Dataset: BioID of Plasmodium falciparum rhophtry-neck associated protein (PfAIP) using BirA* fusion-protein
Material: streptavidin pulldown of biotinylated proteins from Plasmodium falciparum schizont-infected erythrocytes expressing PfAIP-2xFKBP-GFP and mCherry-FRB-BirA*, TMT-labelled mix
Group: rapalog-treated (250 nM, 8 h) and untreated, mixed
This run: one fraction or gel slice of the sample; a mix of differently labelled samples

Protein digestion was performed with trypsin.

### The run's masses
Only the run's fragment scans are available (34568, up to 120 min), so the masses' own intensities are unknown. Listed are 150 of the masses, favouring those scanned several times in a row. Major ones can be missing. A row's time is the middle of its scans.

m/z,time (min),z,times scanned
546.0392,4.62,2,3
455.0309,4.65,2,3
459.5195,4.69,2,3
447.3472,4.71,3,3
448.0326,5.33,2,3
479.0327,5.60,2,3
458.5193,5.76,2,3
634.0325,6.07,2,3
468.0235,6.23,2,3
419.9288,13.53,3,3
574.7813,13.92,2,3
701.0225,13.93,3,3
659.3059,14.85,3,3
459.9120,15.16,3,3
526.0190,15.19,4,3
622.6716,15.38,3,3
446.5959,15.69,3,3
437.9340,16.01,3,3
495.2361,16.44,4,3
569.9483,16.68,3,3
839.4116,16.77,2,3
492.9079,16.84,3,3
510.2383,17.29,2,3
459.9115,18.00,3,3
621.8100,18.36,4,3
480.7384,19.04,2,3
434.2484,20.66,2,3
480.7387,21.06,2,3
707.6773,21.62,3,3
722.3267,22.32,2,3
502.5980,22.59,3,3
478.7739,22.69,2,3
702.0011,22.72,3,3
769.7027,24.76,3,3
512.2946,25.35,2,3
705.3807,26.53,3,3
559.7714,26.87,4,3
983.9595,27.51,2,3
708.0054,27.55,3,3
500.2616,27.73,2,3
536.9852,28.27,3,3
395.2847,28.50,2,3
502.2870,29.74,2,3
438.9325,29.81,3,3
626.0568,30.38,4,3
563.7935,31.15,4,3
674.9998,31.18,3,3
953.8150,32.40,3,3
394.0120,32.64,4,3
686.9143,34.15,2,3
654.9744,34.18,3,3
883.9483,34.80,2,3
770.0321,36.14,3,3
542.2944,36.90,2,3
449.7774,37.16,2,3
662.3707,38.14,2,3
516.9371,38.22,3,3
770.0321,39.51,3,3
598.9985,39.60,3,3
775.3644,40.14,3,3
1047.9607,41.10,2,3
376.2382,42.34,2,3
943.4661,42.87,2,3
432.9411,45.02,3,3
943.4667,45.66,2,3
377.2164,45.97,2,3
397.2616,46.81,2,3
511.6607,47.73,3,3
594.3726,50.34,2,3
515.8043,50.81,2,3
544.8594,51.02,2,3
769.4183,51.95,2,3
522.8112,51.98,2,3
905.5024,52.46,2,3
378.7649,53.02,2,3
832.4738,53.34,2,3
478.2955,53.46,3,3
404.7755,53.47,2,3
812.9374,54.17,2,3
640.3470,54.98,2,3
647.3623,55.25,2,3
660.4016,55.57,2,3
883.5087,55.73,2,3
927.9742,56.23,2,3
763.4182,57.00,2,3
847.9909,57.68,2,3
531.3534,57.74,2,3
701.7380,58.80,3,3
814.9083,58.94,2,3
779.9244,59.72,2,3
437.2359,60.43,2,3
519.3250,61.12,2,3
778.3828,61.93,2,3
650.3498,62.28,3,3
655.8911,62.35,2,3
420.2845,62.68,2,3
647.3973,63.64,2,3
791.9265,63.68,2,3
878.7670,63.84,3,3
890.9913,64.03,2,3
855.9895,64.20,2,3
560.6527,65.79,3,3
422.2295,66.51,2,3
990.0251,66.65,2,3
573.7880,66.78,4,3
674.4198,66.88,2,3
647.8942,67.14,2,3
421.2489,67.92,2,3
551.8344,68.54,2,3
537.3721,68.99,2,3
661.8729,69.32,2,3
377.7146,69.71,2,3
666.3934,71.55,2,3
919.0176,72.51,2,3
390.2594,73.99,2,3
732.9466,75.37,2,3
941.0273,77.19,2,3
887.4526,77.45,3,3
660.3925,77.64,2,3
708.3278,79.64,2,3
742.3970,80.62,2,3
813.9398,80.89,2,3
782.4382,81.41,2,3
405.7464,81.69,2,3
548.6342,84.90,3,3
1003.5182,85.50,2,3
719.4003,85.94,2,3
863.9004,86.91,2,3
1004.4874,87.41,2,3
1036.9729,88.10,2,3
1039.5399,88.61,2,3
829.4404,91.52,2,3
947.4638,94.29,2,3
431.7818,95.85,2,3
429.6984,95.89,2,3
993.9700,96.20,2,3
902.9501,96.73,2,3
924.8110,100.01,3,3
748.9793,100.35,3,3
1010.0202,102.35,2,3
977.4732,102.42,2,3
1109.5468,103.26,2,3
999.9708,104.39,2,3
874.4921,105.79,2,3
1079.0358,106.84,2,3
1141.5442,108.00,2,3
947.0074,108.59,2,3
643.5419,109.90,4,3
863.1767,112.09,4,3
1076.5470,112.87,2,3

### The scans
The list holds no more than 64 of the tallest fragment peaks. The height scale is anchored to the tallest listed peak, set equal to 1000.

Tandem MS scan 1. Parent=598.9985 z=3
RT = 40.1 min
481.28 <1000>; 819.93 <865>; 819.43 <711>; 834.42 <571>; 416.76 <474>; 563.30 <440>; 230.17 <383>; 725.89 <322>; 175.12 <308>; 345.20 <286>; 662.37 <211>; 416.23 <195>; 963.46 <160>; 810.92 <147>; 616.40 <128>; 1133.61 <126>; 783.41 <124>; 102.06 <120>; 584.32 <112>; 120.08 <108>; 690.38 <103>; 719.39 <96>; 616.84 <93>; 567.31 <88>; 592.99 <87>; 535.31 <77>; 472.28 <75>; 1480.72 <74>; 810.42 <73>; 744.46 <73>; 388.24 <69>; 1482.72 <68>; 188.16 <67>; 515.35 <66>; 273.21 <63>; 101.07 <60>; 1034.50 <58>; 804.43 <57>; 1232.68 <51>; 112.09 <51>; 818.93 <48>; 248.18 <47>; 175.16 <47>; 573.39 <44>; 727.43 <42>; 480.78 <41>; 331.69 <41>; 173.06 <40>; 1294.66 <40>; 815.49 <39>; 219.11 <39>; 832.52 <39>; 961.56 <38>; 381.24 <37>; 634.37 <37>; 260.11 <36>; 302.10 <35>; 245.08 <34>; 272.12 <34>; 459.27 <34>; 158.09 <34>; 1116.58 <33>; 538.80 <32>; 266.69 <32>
What it could be:
#1 [+229.1629]-DAFVGDEAQTK[+229.1629]R (almost certain)
Fragment annotation: 101.07: immonium Q, 102.06: immonium E, 112.09: immonium R-NH3, 120.08: immonium F, 158.09: y1-NH3, 173.06: GD internal, 175.12: y1, 219.11: AF internal, 230.17: tag ion, 245.08: DE internal, 266.69: y2++, 272.12: VGD internal, 302.10: GDE internal, 345.20: b1, 381.24: y4++, 388.24: a2, 416.23: b2, 416.76: y5++, 472.28: y6-H2O++, 481.28: y6++, 515.35: y2-NH3, 535.31: a3, 538.80: y7++, 563.30: b3, 567.31: y8++, 592.99: prec-H2O+++, 616.40: y3-NH3, 616.84: y9++, 634.37: a4, 662.37: b4, 690.38: y10++, 719.39: b5, 725.89: y11++, 744.46: y4-NH3, 815.49: y5-NH3, 832.52: y5, 834.42: b6, 961.56: y6, 963.46: b7, 1034.50: b8, 1116.58: y8-NH3, 1133.61: y8, 1232.68: y9

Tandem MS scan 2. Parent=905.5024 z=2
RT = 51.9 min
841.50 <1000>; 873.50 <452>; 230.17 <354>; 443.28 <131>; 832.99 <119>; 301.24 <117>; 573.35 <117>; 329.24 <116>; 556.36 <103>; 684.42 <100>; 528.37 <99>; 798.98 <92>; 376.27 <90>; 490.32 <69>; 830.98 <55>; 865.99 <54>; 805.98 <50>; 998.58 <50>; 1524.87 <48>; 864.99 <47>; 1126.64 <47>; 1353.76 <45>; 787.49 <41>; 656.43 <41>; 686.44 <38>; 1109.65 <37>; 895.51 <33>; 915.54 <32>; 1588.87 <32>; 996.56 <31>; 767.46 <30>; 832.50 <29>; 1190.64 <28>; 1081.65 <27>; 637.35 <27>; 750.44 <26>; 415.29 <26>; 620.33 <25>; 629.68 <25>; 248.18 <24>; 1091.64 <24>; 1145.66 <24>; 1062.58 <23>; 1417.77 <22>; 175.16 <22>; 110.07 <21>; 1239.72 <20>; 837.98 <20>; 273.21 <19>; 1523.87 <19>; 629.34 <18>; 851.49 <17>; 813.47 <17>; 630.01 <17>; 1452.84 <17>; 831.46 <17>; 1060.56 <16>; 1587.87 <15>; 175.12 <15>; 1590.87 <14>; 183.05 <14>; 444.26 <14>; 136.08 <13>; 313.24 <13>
What it could be:
#1 [+229.1629]-VNIQM[+15.9949]QTIM[+15.9949]NK[+229.1629] (almost certain)
Fragment annotation: 230.17: tag ion, 301.24: a1, 329.24: b1, 376.27: y1, 415.29: a2, 443.28: b2, 490.32: y2, 528.37: a3, 556.36: b3, 573.35: y3-CH4SO, 620.33: y3-NH3, 637.35: y3, 656.43: a4, 684.42: b4, 686.44: y4-CH4SO, 750.44: y4, 767.46: b5-CH4SO, 787.49: y5-CH4SO, 831.46: b5, 851.49: y5, 873.50: prec-CH4SO++, 895.51: b6-CH4SO, 915.54: y6-CH4SO, 996.56: b7-CH4SO, 1060.56: b7, 1062.58: y7-CH4SO, 1109.65: b8-CH4SO, 1190.64: y8-CH4SO, 1417.77: y10-CH4SO

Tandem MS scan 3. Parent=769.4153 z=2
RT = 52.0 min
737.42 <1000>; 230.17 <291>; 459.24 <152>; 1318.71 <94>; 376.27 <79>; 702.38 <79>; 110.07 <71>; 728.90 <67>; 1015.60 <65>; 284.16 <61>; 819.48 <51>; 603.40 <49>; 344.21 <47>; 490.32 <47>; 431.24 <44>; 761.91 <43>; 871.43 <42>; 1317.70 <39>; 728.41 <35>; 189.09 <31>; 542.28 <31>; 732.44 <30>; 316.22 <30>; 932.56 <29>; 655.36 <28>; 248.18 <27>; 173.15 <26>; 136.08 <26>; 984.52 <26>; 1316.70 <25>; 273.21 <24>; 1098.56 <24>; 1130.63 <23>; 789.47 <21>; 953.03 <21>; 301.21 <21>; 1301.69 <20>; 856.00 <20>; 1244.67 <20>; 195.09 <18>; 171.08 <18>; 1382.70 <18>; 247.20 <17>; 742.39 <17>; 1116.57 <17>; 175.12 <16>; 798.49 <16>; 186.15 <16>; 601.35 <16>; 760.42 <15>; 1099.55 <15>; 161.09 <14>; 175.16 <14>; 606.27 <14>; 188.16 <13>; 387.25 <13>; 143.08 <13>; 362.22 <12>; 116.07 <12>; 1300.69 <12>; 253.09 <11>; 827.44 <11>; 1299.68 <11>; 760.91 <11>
What it could be:
#1 [+229.1629]-NDM[+15.9949]LSELNK[+229.1629] (highly likely)
Fragment annotation: 230.17: tag ion, 316.22: a1, 344.21: b1, 376.27: y1, 431.24: a2, 459.24: b2, 490.32: y2, 542.28: b3-CH4SO, 603.40: y3, 606.27: b3, 655.36: b4-CH4SO, 732.44: y4, 737.42: prec-CH4SO++, 742.39: b5-CH4SO, 760.42: prec-H2O++, 760.91: prec-NH3++, 819.48: y5, 871.43: b6-CH4SO, 932.56: y6, 984.52: b7-CH4SO, 1015.60: y7-CH4SO, 1098.56: b8-CH4SO, 1130.63: y8-CH4SO

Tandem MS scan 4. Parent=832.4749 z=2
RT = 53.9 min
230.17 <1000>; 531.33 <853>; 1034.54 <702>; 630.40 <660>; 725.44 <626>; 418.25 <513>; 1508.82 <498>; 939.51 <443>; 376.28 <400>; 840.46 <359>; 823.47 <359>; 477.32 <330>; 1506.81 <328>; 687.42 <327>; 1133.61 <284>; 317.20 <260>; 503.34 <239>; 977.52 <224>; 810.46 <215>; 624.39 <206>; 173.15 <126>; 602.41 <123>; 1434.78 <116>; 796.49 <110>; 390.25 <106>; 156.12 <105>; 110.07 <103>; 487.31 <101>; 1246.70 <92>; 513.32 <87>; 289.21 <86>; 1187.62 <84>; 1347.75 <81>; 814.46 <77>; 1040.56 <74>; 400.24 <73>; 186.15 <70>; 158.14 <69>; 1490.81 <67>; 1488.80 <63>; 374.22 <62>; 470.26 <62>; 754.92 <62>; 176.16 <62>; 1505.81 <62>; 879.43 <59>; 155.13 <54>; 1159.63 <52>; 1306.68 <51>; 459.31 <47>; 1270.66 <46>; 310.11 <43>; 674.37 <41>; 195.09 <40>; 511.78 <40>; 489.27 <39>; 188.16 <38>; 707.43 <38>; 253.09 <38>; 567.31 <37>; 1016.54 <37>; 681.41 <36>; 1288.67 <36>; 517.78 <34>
What it could be:
#1 [+229.1629]-STLVGHDTFTK[+229.1629] (almost certain)
Fragment annotation: 110.07: immonium H, 195.09: GH internal, 230.17: tag ion, 253.09: HD internal, 289.21: a1, 310.11: GHD internal, 317.20: b1, 376.28: y1, 390.25: a2, 400.24: b2-H2O, 418.25: b2, 459.31: y2-H2O, 470.26: b7++, 477.32: y2, 489.27: y6++, 503.34: a3, 511.78: b8-H2O++, 513.32: b3-H2O, 517.78: y7++, 531.33: b3, 567.31: y8++, 602.41: a4, 624.39: y3, 630.40: b4, 674.37: y10++, 687.42: b5, 707.43: y4-H2O, 725.44: y4, 823.47: prec-H2O++, 840.46: y5, 939.51: b7, 977.52: y6, 1016.54: y7-H2O, 1034.54: y7, 1040.56: b8, 1133.61: y8, 1159.63: a9, 1187.62: b9, 1246.70: y9, 1270.66: b10-H2O, 1288.67: b10, 1347.75: y10

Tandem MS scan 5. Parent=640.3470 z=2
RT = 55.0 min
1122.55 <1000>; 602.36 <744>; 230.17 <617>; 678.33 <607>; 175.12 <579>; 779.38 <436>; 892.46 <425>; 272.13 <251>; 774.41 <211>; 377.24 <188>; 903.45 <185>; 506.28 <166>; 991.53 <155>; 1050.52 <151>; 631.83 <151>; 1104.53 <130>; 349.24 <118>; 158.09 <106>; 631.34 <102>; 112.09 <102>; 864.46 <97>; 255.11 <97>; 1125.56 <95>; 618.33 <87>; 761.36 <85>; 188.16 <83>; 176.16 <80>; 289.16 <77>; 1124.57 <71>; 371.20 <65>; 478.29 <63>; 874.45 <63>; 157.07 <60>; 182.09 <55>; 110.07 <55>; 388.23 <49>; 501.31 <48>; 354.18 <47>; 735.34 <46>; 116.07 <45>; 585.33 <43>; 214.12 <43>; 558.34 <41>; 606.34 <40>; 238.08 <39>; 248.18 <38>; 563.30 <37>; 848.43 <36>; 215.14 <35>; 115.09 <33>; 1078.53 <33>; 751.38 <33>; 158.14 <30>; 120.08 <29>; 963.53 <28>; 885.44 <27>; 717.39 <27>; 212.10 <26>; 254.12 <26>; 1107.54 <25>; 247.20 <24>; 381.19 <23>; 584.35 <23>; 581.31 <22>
What it could be:
#1 [+229.1629]-FEGDTLVNR (almost certain)
Fragment annotation: 112.09: immonium R-NH3, 120.08: immonium F, 158.09: y1-NH3, 175.12: y1, 214.12: VN internal, 215.14: TL internal, 230.17: tag ion, 272.13: y2-NH3, 289.16: y2, 349.24: a1, 371.20: y3-NH3, 377.24: b1, 388.23: y3, 478.29: a2, 501.31: y4, 506.28: b2, 563.30: b3, 584.35: y5-H2O, 585.33: y5-NH3, 602.36: y5, 631.34: prec-H2O++, 631.83: prec-NH3++, 678.33: b4, 717.39: y6, 751.38: a5, 761.36: b5-H2O, 774.41: y7, 779.38: b5, 864.46: a6, 874.45: b6-H2O, 885.44: y8-H2O, 892.46: b6, 903.45: y8, 963.53: a7, 991.53: b7

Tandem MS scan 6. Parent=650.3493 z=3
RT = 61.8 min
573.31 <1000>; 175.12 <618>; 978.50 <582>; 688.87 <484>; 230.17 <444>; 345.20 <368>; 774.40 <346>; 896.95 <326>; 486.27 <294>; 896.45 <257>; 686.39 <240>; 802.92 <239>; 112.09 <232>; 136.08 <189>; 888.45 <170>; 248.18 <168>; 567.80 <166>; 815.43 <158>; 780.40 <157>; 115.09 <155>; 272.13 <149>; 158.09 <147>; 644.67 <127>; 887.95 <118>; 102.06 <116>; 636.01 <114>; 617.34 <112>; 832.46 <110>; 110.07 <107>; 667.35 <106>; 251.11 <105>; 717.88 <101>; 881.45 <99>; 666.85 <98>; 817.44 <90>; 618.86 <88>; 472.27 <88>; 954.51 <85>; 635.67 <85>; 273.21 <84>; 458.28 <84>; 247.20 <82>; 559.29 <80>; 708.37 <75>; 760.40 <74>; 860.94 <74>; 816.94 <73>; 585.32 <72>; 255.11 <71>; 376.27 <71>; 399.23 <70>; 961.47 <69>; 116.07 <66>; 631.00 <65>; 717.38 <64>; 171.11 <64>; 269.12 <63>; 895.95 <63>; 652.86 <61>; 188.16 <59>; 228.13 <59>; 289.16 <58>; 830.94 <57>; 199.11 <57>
What it could be:
#1 [+229.1629]-N[+0.9840]LDIERPTYTNLNR (almost certain)
Fragment annotation: 102.06: immonium E, 112.09: immonium R-NH3, 136.08: immonium Y, 158.09: y1-NH3, 171.11: PT-CO internal, 175.12: y1, 199.11: PT internal, 228.13: NL internal, 230.17: tag ion, 272.13: y2-NH3, 289.16: y2, 345.20: b1, 399.23: IER internal, 458.28: b2, 486.27: b6++, 559.29: y9-NH3++, 567.80: y9++, 573.31: b3, 585.32: b8++, 617.34: y5, 644.67: prec-NH3+++, 666.85: b9++, 667.35: b9++ M+1, 686.39: b4, 688.87: y11++, 708.37: b10-H2O++, 717.38: b10++, 717.88: b10++ M+1, 774.40: b11++, 780.40: y6, 802.92: y13++, 815.43: b5, 830.94: b12++, 881.45: y7, 954.51: b6-NH3, 961.47: y8-NH3, 978.50: y8

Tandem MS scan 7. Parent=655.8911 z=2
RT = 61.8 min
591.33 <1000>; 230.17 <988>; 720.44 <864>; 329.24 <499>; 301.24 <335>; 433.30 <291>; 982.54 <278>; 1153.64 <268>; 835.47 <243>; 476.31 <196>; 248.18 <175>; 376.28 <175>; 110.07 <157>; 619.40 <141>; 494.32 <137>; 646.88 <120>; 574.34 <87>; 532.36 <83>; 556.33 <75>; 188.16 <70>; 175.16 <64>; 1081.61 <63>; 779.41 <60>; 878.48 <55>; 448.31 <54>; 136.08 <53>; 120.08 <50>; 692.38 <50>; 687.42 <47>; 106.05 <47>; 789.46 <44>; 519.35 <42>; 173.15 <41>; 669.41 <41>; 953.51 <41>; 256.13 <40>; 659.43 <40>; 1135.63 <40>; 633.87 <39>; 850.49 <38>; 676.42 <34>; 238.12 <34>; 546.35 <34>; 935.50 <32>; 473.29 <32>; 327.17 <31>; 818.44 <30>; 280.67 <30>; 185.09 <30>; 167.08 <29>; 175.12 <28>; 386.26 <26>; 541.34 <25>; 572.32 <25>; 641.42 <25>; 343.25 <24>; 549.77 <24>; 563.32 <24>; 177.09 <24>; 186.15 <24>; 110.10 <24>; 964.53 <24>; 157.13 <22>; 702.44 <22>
What it could be:
#1 [+229.1629]-VFN[+0.9840]TSVGK[+229.1629] (almost certain)
Fragment annotation: 120.08: immonium F, 230.17: tag ion, 301.24: a1, 329.24: b1, 376.28: y1, 433.30: y2, 448.31: a2, 476.31: b2, 532.36: y3, 591.33: b3, 619.40: y4, 646.88: prec-H2O++, 692.38: b4, 702.44: y5-H2O, 720.44: y5, 779.41: b5, 818.44: y6-NH3, 835.47: y6, 850.49: a6, 878.48: b6, 935.50: b7, 964.53: y7-H2O, 982.54: y7

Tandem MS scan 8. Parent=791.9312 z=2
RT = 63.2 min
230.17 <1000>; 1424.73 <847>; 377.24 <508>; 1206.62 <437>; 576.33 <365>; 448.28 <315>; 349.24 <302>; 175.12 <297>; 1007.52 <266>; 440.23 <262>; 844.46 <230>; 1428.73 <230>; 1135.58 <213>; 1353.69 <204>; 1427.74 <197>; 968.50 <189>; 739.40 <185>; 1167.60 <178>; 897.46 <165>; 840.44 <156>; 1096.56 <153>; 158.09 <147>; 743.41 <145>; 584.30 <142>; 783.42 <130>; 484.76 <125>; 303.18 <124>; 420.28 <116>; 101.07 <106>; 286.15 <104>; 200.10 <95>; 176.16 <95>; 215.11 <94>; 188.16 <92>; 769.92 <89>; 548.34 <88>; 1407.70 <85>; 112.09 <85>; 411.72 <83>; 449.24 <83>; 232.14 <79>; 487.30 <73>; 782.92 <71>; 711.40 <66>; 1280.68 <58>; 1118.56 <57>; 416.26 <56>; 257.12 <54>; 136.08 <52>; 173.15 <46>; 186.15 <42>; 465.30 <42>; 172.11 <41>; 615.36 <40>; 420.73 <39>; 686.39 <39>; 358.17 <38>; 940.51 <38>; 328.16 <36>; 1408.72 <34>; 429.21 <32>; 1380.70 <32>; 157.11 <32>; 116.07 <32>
What it could be:
#1 [+229.1629]-FAQYTGAQAIAGR (almost certain)
Fragment annotation: 101.07: immonium Q, 112.09: immonium R-NH3, 136.08: immonium Y, 157.11: y1-H2O, 158.09: y1-NH3, 172.11: AQ-CO internal, 175.12: y1, 200.10: AQ internal, 215.11: y2-NH3, 230.17: tag ion, 232.14: y2, 257.12: GAQ internal, 286.15: y3-NH3, 303.18: y3, 328.16: GAQA internal, 349.24: a1, 358.17: TGAQ internal, 377.24: b1, 416.26: y4, 420.28: a2, 448.28: b2, 487.30: y5, 548.34: a3, 576.33: b3, 615.36: y6, 686.39: y7, 711.40: a4, 739.40: b4, 743.41: y8, 782.92: prec-H2O++, 783.42: prec-NH3++, 840.44: b5, 844.46: y9, 897.46: b6, 940.51: a7, 968.50: b7, 1007.52: y10, 1096.56: b8, 1118.56: y11-NH3, 1135.58: y11, 1167.60: b9, 1206.62: y12, 1280.68: b10

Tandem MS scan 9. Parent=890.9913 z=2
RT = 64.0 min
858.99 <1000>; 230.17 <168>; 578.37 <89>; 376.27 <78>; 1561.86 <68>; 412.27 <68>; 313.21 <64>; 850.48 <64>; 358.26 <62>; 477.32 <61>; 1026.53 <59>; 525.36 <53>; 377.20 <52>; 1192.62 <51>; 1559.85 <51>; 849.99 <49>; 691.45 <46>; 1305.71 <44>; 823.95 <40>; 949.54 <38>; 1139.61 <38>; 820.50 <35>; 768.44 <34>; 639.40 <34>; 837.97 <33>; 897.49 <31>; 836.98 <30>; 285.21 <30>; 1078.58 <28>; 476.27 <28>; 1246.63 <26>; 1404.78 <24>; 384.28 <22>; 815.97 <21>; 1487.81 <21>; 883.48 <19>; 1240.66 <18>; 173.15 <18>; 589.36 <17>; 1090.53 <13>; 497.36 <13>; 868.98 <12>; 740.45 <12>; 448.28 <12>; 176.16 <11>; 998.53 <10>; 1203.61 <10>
What it could be:
#1 [+229.1629]-M[+15.9949]VLNEEEITTK[+229.1629] (almost certain)
Fragment annotation: 230.17: tag ion, 358.26: y1-H2O, 376.27: y1, 377.20: b1, 412.27: b2-CH4SO, 448.28: a2, 476.27: b2, 477.32: y2, 525.36: b3-CH4SO, 578.37: y3, 589.36: b3, 639.40: b4-CH4SO, 691.45: y4, 768.44: b5-CH4SO, 820.50: y5, 858.99: prec-CH4SO++, 897.49: b6-CH4SO, 949.54: y6, 1026.53: b7-CH4SO, 1078.58: y7, 1090.53: b7, 1139.61: b8-CH4SO, 1192.62: y8, 1203.61: b8, 1240.66: b9-CH4SO, 1305.71: y9, 1404.78: y10

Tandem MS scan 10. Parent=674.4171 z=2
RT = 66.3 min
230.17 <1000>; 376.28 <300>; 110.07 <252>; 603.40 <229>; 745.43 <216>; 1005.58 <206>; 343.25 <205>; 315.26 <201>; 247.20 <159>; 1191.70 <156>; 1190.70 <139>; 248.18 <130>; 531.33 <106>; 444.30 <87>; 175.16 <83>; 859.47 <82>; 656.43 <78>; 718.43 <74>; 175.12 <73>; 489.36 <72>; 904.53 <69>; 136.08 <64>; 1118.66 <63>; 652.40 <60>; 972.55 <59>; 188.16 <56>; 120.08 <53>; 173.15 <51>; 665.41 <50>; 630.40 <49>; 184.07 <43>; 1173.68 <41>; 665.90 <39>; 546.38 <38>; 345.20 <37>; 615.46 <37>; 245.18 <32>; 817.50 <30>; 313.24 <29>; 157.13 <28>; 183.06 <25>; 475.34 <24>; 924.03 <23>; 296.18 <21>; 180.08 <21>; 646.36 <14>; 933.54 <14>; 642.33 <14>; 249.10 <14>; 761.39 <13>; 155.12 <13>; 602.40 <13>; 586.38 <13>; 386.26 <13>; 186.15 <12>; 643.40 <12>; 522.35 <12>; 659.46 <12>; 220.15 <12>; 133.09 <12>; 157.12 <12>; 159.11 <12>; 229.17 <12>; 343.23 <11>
What it could be:
#1 [+229.1629]-ITSVDNLK[+229.1629] (almost certain)
Fragment annotation: 230.17: tag ion, 315.26: a1, 343.25: b1, 376.28: y1, 444.30: b2, 489.36: y2, 531.33: b3, 586.38: y3-NH3, 602.40: a4, 603.40: y3, 630.40: b4, 665.41: prec-H2O++, 665.90: prec-NH3++, 718.43: y4, 745.43: b5, 817.50: y5, 859.47: b6, 904.53: y6, 972.55: b7, 1005.58: y7

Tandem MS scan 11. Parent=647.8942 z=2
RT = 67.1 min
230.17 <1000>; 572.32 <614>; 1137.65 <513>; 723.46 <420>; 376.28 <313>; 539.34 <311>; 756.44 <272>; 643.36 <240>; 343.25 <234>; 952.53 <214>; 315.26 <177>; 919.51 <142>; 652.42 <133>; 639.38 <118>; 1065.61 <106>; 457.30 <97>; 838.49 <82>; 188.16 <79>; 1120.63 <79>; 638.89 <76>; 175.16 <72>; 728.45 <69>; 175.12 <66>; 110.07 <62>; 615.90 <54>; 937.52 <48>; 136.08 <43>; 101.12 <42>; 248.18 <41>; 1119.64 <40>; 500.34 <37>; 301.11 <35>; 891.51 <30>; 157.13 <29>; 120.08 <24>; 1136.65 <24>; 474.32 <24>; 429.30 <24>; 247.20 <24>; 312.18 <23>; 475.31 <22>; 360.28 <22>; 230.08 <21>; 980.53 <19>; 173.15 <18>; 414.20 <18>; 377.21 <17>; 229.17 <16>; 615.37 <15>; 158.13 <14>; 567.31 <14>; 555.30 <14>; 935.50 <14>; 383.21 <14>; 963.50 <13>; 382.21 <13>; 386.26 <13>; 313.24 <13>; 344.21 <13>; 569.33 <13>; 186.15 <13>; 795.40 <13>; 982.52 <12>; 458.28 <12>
What it could be:
#1 [+229.1629]-LNDALYK[+229.1629] (about even)
#2 [+229.1629]-INDALYK[+229.1629] (about even)
The sequence fits with Ile and with Leu.
Fragment annotation (top candidate): 136.08: immonium Y, 230.08: ND internal, 230.17: tag ion, 301.11: NDA internal, 315.26: a1, 343.25: b1, 376.28: y1, 414.20: NDAL internal, 429.30: a2, 457.30: b2, 539.34: y2, 555.30: b3-NH3, 572.32: b3, 615.37: a4, 638.89: prec-H2O++, 639.38: prec-NH3++, 643.36: b4, 652.42: y3, 723.46: y4, 728.45: a5, 756.44: b5, 838.49: y5, 891.51: a6, 919.51: b6, 935.50: y6-NH3, 952.53: y6

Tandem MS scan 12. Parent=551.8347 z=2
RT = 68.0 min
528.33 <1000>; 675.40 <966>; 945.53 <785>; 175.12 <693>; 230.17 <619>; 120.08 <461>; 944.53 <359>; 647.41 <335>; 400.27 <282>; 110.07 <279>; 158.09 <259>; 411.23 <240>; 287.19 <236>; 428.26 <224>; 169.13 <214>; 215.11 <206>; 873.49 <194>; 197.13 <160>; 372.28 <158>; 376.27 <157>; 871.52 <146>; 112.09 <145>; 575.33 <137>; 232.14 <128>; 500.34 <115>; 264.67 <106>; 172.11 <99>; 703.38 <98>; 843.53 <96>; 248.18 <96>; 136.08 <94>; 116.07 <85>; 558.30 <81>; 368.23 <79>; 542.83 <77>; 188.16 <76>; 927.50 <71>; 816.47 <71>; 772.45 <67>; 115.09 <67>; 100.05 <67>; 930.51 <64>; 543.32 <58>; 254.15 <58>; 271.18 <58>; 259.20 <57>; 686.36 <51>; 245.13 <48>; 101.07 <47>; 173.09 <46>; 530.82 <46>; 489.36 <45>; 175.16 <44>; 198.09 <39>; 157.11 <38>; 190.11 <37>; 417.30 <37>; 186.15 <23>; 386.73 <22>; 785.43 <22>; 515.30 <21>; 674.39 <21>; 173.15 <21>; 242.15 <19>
What it could be:
#1 [+229.1629]-GLQFPVGR (almost certain)
Fragment annotation: 101.07: immonium Q, 112.09: immonium R-NH3, 120.08: immonium F, 157.11: y1-H2O, 158.09: y1-NH3, 169.13: PV-CO internal, 175.12: y1, 197.13: PV internal, 215.11: y2-NH3, 230.17: tag ion, 232.14: y2, 242.15: LQ internal, 245.13: FP internal, 254.15: PVG internal, 259.20: a1, 287.19: b1, 372.28: a2, 400.27: b2, 411.23: y4-NH3, 428.26: y4, 500.34: a3, 528.33: b3, 542.83: prec-H2O++, 543.32: prec-NH3++, 558.30: y5-NH3, 575.33: y5, 647.41: a4, 675.40: b4, 686.36: y6-NH3, 703.38: y6, 772.45: b5, 816.47: y7, 843.53: a6, 871.52: b6

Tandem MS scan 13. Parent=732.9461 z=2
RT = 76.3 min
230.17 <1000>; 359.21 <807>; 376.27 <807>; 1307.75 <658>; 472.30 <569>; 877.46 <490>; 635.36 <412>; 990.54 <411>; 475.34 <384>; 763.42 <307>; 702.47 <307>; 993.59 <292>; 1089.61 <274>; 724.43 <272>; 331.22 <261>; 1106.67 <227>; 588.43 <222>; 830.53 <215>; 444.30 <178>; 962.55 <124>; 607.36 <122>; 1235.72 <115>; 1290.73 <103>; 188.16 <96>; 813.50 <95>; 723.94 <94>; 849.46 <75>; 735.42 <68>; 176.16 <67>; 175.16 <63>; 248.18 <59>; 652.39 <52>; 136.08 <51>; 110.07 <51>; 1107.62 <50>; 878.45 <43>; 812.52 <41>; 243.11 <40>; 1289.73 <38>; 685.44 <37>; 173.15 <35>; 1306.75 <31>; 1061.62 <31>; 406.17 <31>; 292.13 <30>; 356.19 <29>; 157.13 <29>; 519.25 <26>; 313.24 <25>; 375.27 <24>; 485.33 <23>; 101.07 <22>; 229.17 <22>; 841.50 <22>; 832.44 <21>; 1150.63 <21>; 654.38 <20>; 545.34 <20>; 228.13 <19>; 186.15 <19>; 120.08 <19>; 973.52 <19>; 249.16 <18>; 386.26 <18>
What it could be:
#1 [+229.1629]-ELYQNLVK[+229.1629] (almost certain)
Fragment annotation: 101.07: immonium Q, 136.08: immonium Y, 228.13: NL internal, 230.17: tag ion, 243.11: QN internal, 292.13: YQ internal, 331.22: a1, 356.19: QNL internal, 359.21: b1, 376.27: y1, 406.17: YQN internal, 444.30: a2, 472.30: b2, 475.34: y2, 519.25: LYQN internal, 588.43: y3, 607.36: a3, 635.36: b3, 685.44: y4-NH3, 702.47: y4, 723.94: prec-H2O++, 724.43: prec-NH3++, 735.42: a4, 763.42: b4, 813.50: y5-NH3, 830.53: y5, 849.46: a5, 877.46: b5, 962.55: a6, 973.52: b6-NH3, 990.54: b6, 993.59: y6, 1061.62: a7, 1089.61: b7, 1106.67: y7

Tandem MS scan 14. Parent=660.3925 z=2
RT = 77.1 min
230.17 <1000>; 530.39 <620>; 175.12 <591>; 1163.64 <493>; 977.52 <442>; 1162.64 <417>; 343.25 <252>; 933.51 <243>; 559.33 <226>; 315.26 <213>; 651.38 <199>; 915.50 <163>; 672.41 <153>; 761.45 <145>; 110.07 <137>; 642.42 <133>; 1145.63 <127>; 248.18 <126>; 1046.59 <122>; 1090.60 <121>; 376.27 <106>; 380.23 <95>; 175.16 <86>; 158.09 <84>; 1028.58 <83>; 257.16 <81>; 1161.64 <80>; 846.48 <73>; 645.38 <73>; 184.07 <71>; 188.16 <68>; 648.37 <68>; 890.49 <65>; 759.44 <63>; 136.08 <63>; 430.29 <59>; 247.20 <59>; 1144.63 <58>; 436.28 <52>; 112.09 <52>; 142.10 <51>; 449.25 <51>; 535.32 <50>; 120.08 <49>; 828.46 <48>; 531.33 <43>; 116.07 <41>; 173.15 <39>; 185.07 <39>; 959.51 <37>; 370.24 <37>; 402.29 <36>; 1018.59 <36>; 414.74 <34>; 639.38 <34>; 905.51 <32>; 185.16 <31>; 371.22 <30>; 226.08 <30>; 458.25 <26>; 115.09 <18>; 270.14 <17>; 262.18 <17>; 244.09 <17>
What it could be:
#1 [+229.1629]-ISEISSSLVR (almost certain)
Fragment annotation: 112.09: immonium R-NH3, 158.09: y1-NH3, 175.12: y1, 230.17: tag ion, 257.16: y2-NH3, 315.26: a1, 343.25: b1, 370.24: y3-NH3, 402.29: a2, 430.29: b2, 531.33: a3, 559.33: b3, 648.37: y6, 651.38: prec-H2O++, 672.41: b4, 759.44: b5, 761.45: y7, 828.46: b6-H2O, 846.48: b6, 890.49: y8, 905.51: a7, 915.50: b7-H2O, 933.51: b7, 959.51: y9-H2O, 977.52: y9, 1018.59: a8, 1028.58: b8-H2O, 1046.59: b8

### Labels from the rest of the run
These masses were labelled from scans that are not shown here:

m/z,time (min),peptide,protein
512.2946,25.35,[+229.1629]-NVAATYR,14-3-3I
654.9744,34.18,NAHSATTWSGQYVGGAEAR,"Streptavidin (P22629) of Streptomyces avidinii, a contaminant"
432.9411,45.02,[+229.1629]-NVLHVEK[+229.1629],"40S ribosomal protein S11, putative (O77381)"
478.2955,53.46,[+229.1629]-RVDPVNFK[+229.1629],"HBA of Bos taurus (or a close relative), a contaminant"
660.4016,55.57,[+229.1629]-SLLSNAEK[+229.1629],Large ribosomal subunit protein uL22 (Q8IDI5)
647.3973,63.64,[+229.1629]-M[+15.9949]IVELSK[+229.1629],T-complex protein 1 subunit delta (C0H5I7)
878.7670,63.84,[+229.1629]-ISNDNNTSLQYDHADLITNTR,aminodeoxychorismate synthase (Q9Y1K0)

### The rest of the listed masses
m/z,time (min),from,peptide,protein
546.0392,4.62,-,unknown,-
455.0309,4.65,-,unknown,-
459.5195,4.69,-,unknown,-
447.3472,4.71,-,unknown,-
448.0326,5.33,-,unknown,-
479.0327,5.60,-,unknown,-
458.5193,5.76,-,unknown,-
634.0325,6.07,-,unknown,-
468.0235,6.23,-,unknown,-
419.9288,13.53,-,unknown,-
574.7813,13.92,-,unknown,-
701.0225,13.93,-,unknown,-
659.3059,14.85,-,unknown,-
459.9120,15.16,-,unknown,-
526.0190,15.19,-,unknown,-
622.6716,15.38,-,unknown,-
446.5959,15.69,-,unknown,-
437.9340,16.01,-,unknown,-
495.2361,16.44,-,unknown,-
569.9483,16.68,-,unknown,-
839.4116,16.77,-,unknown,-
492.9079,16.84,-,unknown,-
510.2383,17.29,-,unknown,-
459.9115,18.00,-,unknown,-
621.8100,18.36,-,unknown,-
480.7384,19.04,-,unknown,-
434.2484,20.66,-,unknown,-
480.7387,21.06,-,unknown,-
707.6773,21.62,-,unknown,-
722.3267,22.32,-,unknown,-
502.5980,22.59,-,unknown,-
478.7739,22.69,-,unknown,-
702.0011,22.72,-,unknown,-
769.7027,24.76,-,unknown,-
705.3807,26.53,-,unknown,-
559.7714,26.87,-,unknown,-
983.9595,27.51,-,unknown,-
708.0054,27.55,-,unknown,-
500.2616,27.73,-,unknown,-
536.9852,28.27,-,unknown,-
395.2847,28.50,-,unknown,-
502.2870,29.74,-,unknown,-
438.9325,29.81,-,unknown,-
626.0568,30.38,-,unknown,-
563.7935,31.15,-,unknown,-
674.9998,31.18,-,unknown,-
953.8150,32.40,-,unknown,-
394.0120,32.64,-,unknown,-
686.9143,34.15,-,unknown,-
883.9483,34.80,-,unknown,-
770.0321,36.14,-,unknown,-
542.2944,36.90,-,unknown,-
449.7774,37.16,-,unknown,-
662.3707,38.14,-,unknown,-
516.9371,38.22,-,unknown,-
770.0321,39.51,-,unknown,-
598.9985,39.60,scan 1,[+229.1629]-DAFVGDEAQTK[+229.1629]R,ACT1
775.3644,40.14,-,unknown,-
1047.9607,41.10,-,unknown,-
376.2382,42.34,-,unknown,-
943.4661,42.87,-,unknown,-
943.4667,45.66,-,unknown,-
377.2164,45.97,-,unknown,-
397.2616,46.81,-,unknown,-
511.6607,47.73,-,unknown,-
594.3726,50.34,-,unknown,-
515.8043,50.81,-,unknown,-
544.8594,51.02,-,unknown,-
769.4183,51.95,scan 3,[+229.1629]-NDM[+15.9949]LSELNK[+229.1629],Uncharacterized protein (Q8IJP6)
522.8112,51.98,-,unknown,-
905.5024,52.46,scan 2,[+229.1629]-VNIQM[+15.9949]QTIM[+15.9949]NK[+229.1629],Uncharacterized protein (Q8IIU5)
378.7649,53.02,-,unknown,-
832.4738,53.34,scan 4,[+229.1629]-STLVGHDTFTK[+229.1629],"Streptavidin (P22629) of Streptomyces avidinii, a contaminant"
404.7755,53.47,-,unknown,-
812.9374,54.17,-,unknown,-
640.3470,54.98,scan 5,[+229.1629]-FEGDTLVNR,GFP
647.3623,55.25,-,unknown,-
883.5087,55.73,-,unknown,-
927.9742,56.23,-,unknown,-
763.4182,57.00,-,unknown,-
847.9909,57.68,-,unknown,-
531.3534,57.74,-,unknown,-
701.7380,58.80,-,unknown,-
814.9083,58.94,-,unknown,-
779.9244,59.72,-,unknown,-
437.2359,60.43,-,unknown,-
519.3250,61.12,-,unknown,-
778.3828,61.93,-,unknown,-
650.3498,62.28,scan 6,[+229.1629]-N[+0.9840]LDIERPTYTNLNR,Tubulin alpha chain (Q6ZLZ9)
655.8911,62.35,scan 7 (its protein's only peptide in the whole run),[+229.1629]-VFN[+0.9840]TSVGK[+229.1629],"Choline/ethanolaminephosphotransferase, putative (C6KTB9) (rests on one peptide)"
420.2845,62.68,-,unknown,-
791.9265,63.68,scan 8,[+229.1629]-FAQYTGAQAIAGR,RPS2
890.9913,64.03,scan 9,[+229.1629]-M[+15.9949]VLNEEEITTK[+229.1629],MSP1
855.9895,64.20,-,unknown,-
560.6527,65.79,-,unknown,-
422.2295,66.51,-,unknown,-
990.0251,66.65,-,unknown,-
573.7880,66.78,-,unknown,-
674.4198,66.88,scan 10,[+229.1629]-ITSVDNLK[+229.1629],Uncharacterized protein (Q8I414)
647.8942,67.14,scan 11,[+229.1629]-LNDALYK[+229.1629] (I or L uncertain),"DnaJ protein, putative (Q8IB72)"
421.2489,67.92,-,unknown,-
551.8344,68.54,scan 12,[+229.1629]-GLQFPVGR,Histone H2A (P40282)
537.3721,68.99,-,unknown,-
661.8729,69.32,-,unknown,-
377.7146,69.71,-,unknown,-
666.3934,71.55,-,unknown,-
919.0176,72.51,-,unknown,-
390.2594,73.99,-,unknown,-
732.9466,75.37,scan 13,[+229.1629]-ELYQNLVK[+229.1629],clag9
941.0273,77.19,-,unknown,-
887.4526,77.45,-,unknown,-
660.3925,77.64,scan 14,[+229.1629]-ISEISSSLVR,60S ribosomal protein L18a (Q8IDS6)
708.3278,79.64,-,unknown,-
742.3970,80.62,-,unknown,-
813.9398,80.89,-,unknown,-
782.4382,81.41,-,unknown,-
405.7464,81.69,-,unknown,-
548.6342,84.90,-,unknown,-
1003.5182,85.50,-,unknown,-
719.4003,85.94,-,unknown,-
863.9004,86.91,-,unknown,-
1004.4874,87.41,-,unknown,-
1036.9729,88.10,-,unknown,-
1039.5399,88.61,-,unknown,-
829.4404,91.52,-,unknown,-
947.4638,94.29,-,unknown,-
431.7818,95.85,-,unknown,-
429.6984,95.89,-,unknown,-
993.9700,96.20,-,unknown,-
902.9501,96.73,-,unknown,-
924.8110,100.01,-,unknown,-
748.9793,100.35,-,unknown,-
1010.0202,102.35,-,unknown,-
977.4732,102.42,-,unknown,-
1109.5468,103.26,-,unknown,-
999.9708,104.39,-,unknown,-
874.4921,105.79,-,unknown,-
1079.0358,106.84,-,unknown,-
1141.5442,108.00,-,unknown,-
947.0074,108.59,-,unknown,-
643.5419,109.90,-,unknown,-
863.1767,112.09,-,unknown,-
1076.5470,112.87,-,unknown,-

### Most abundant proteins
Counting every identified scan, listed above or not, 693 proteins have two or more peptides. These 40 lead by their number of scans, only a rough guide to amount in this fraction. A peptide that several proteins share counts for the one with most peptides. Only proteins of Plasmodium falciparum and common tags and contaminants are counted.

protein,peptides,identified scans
"Streptavidin (P22629, Streptomyces avidinii), a common contaminant",10,67
"Erythrocyte-binding antigen-175 (EBA-175, Q05644)",37,52
"Uncharacterized protein (PF3D7_1014900, Q8IJP6)",27,36
"High molecular weight rhoptry protein 2 (RhopH2, Q8I060)",29,35
Heat shock 70 kDa protein (P11144),15,34
"Keratin, type II cytoskeletal 1 (KRT1, P04264, Homo sapiens), a common contaminant",25,33
Heat shock protein 86 (Q25883),21,30
"Merozoite surface protein 1 (MSP1, Q8I0U8)",21,29
"Sel1 repeat-containing protein, putative (PF3D7_0204100, Q9TY98)",23,27
"Rhoptry-associated leucine zipper-like protein 1 (ralp1, A0A193PDH1)",15,22
"Actin-1 (ACT1, Q8I4X0)",12,22
"Uncharacterized protein (PF3D7_0822900, Q8IB63)",16,21
carbamoyl-phosphate synthase (ammonia) (Q27732),17,20
"Hemoglobin subunit alpha (HBA, P01966, Bos taurus), a common contaminant",6,20
"Endoplasmic reticulum chaperone BIP (Pfgrp, Q07615)",16,19
Rhoptry-associated protein 1 (C5HEV6),13,18
"Rhoptry neck protein 3 (PF3D7_1252100, Q8I4R5)",14,17
"MATH and LRR domain-containing protein PFE0570w (PFE0570w, Q8I3Z1)",14,16
"Adenylyl cyclase beta (PF3D7_0802600, C0H4R1)",13,16
"Keratin, type I cytoskeletal 9 (KRT9, P35527, Homo sapiens), a common contaminant",13,15
"Cytoadherence-linked asexual protein 3.1 (CLAG3.1, O77310)",12,15
"Bifunctional ligase/repressor BirA (birA, P06709, Escherichia coli), a common contaminant",10,15
Elongation factor 1-alpha (A0A2P1JI60),9,15
"VPS13 domain-containing protein, putative (PF3D7_1346400, C0H5H6)",14,14
"AP2 domain transcription factor, putative (PF3D7_0613800, C6KSY0)",14,14
"Polyadenylate-binding protein-interacting protein 1, putative (PF3D7_1107300, Q8IIS9)",12,14
"NTF2 domain-containing protein (PF3D7_1423700, Q8ILL5)",12,14
"Keratin, type I cytoskeletal 10 (KRT10, P13645, Homo sapiens), a common contaminant",11,14
"Cytoadherence linked asexual protein (clag9, O77090)",11,14
"Clathrin heavy chain (PF3D7_1219100, Q8I5L6)",11,14
"Uncharacterized protein (PF3D7_1036900, A0A143ZYL5)",11,14
"40S ribosomal protein S3 (PF3D7_1465900, Q8IKH8)",8,14
"Protein DOP1 homolog PFC0245c (PFC0245c, O97239)",12,13
"Keratin, type II cytoskeletal 2 epidermal (KRT2, P35908, Homo sapiens), a common contaminant",10,13
"40S ribosomal protein S4 (PF3D7_1105400, Q8IIU8)",9,13
"Putative E3 ubiquitin-protein ligase protein PFF1365c (PFF1365c, C6KTB7)",12,12
"J domain-containing protein (PF3D7_1142100, Q8IHU4)",12,12
"Eukaryotic translation initiation factor 2-alpha kinase PK4 (PK4, C6KTB8)",11,12
"Reticulocyte binding protein homolog 4 (rh4, Q8MWH2)",11,12
"Mature parasite-infected erythrocyte surface antigen (PF3D7_0500800, Q8I492)",11,12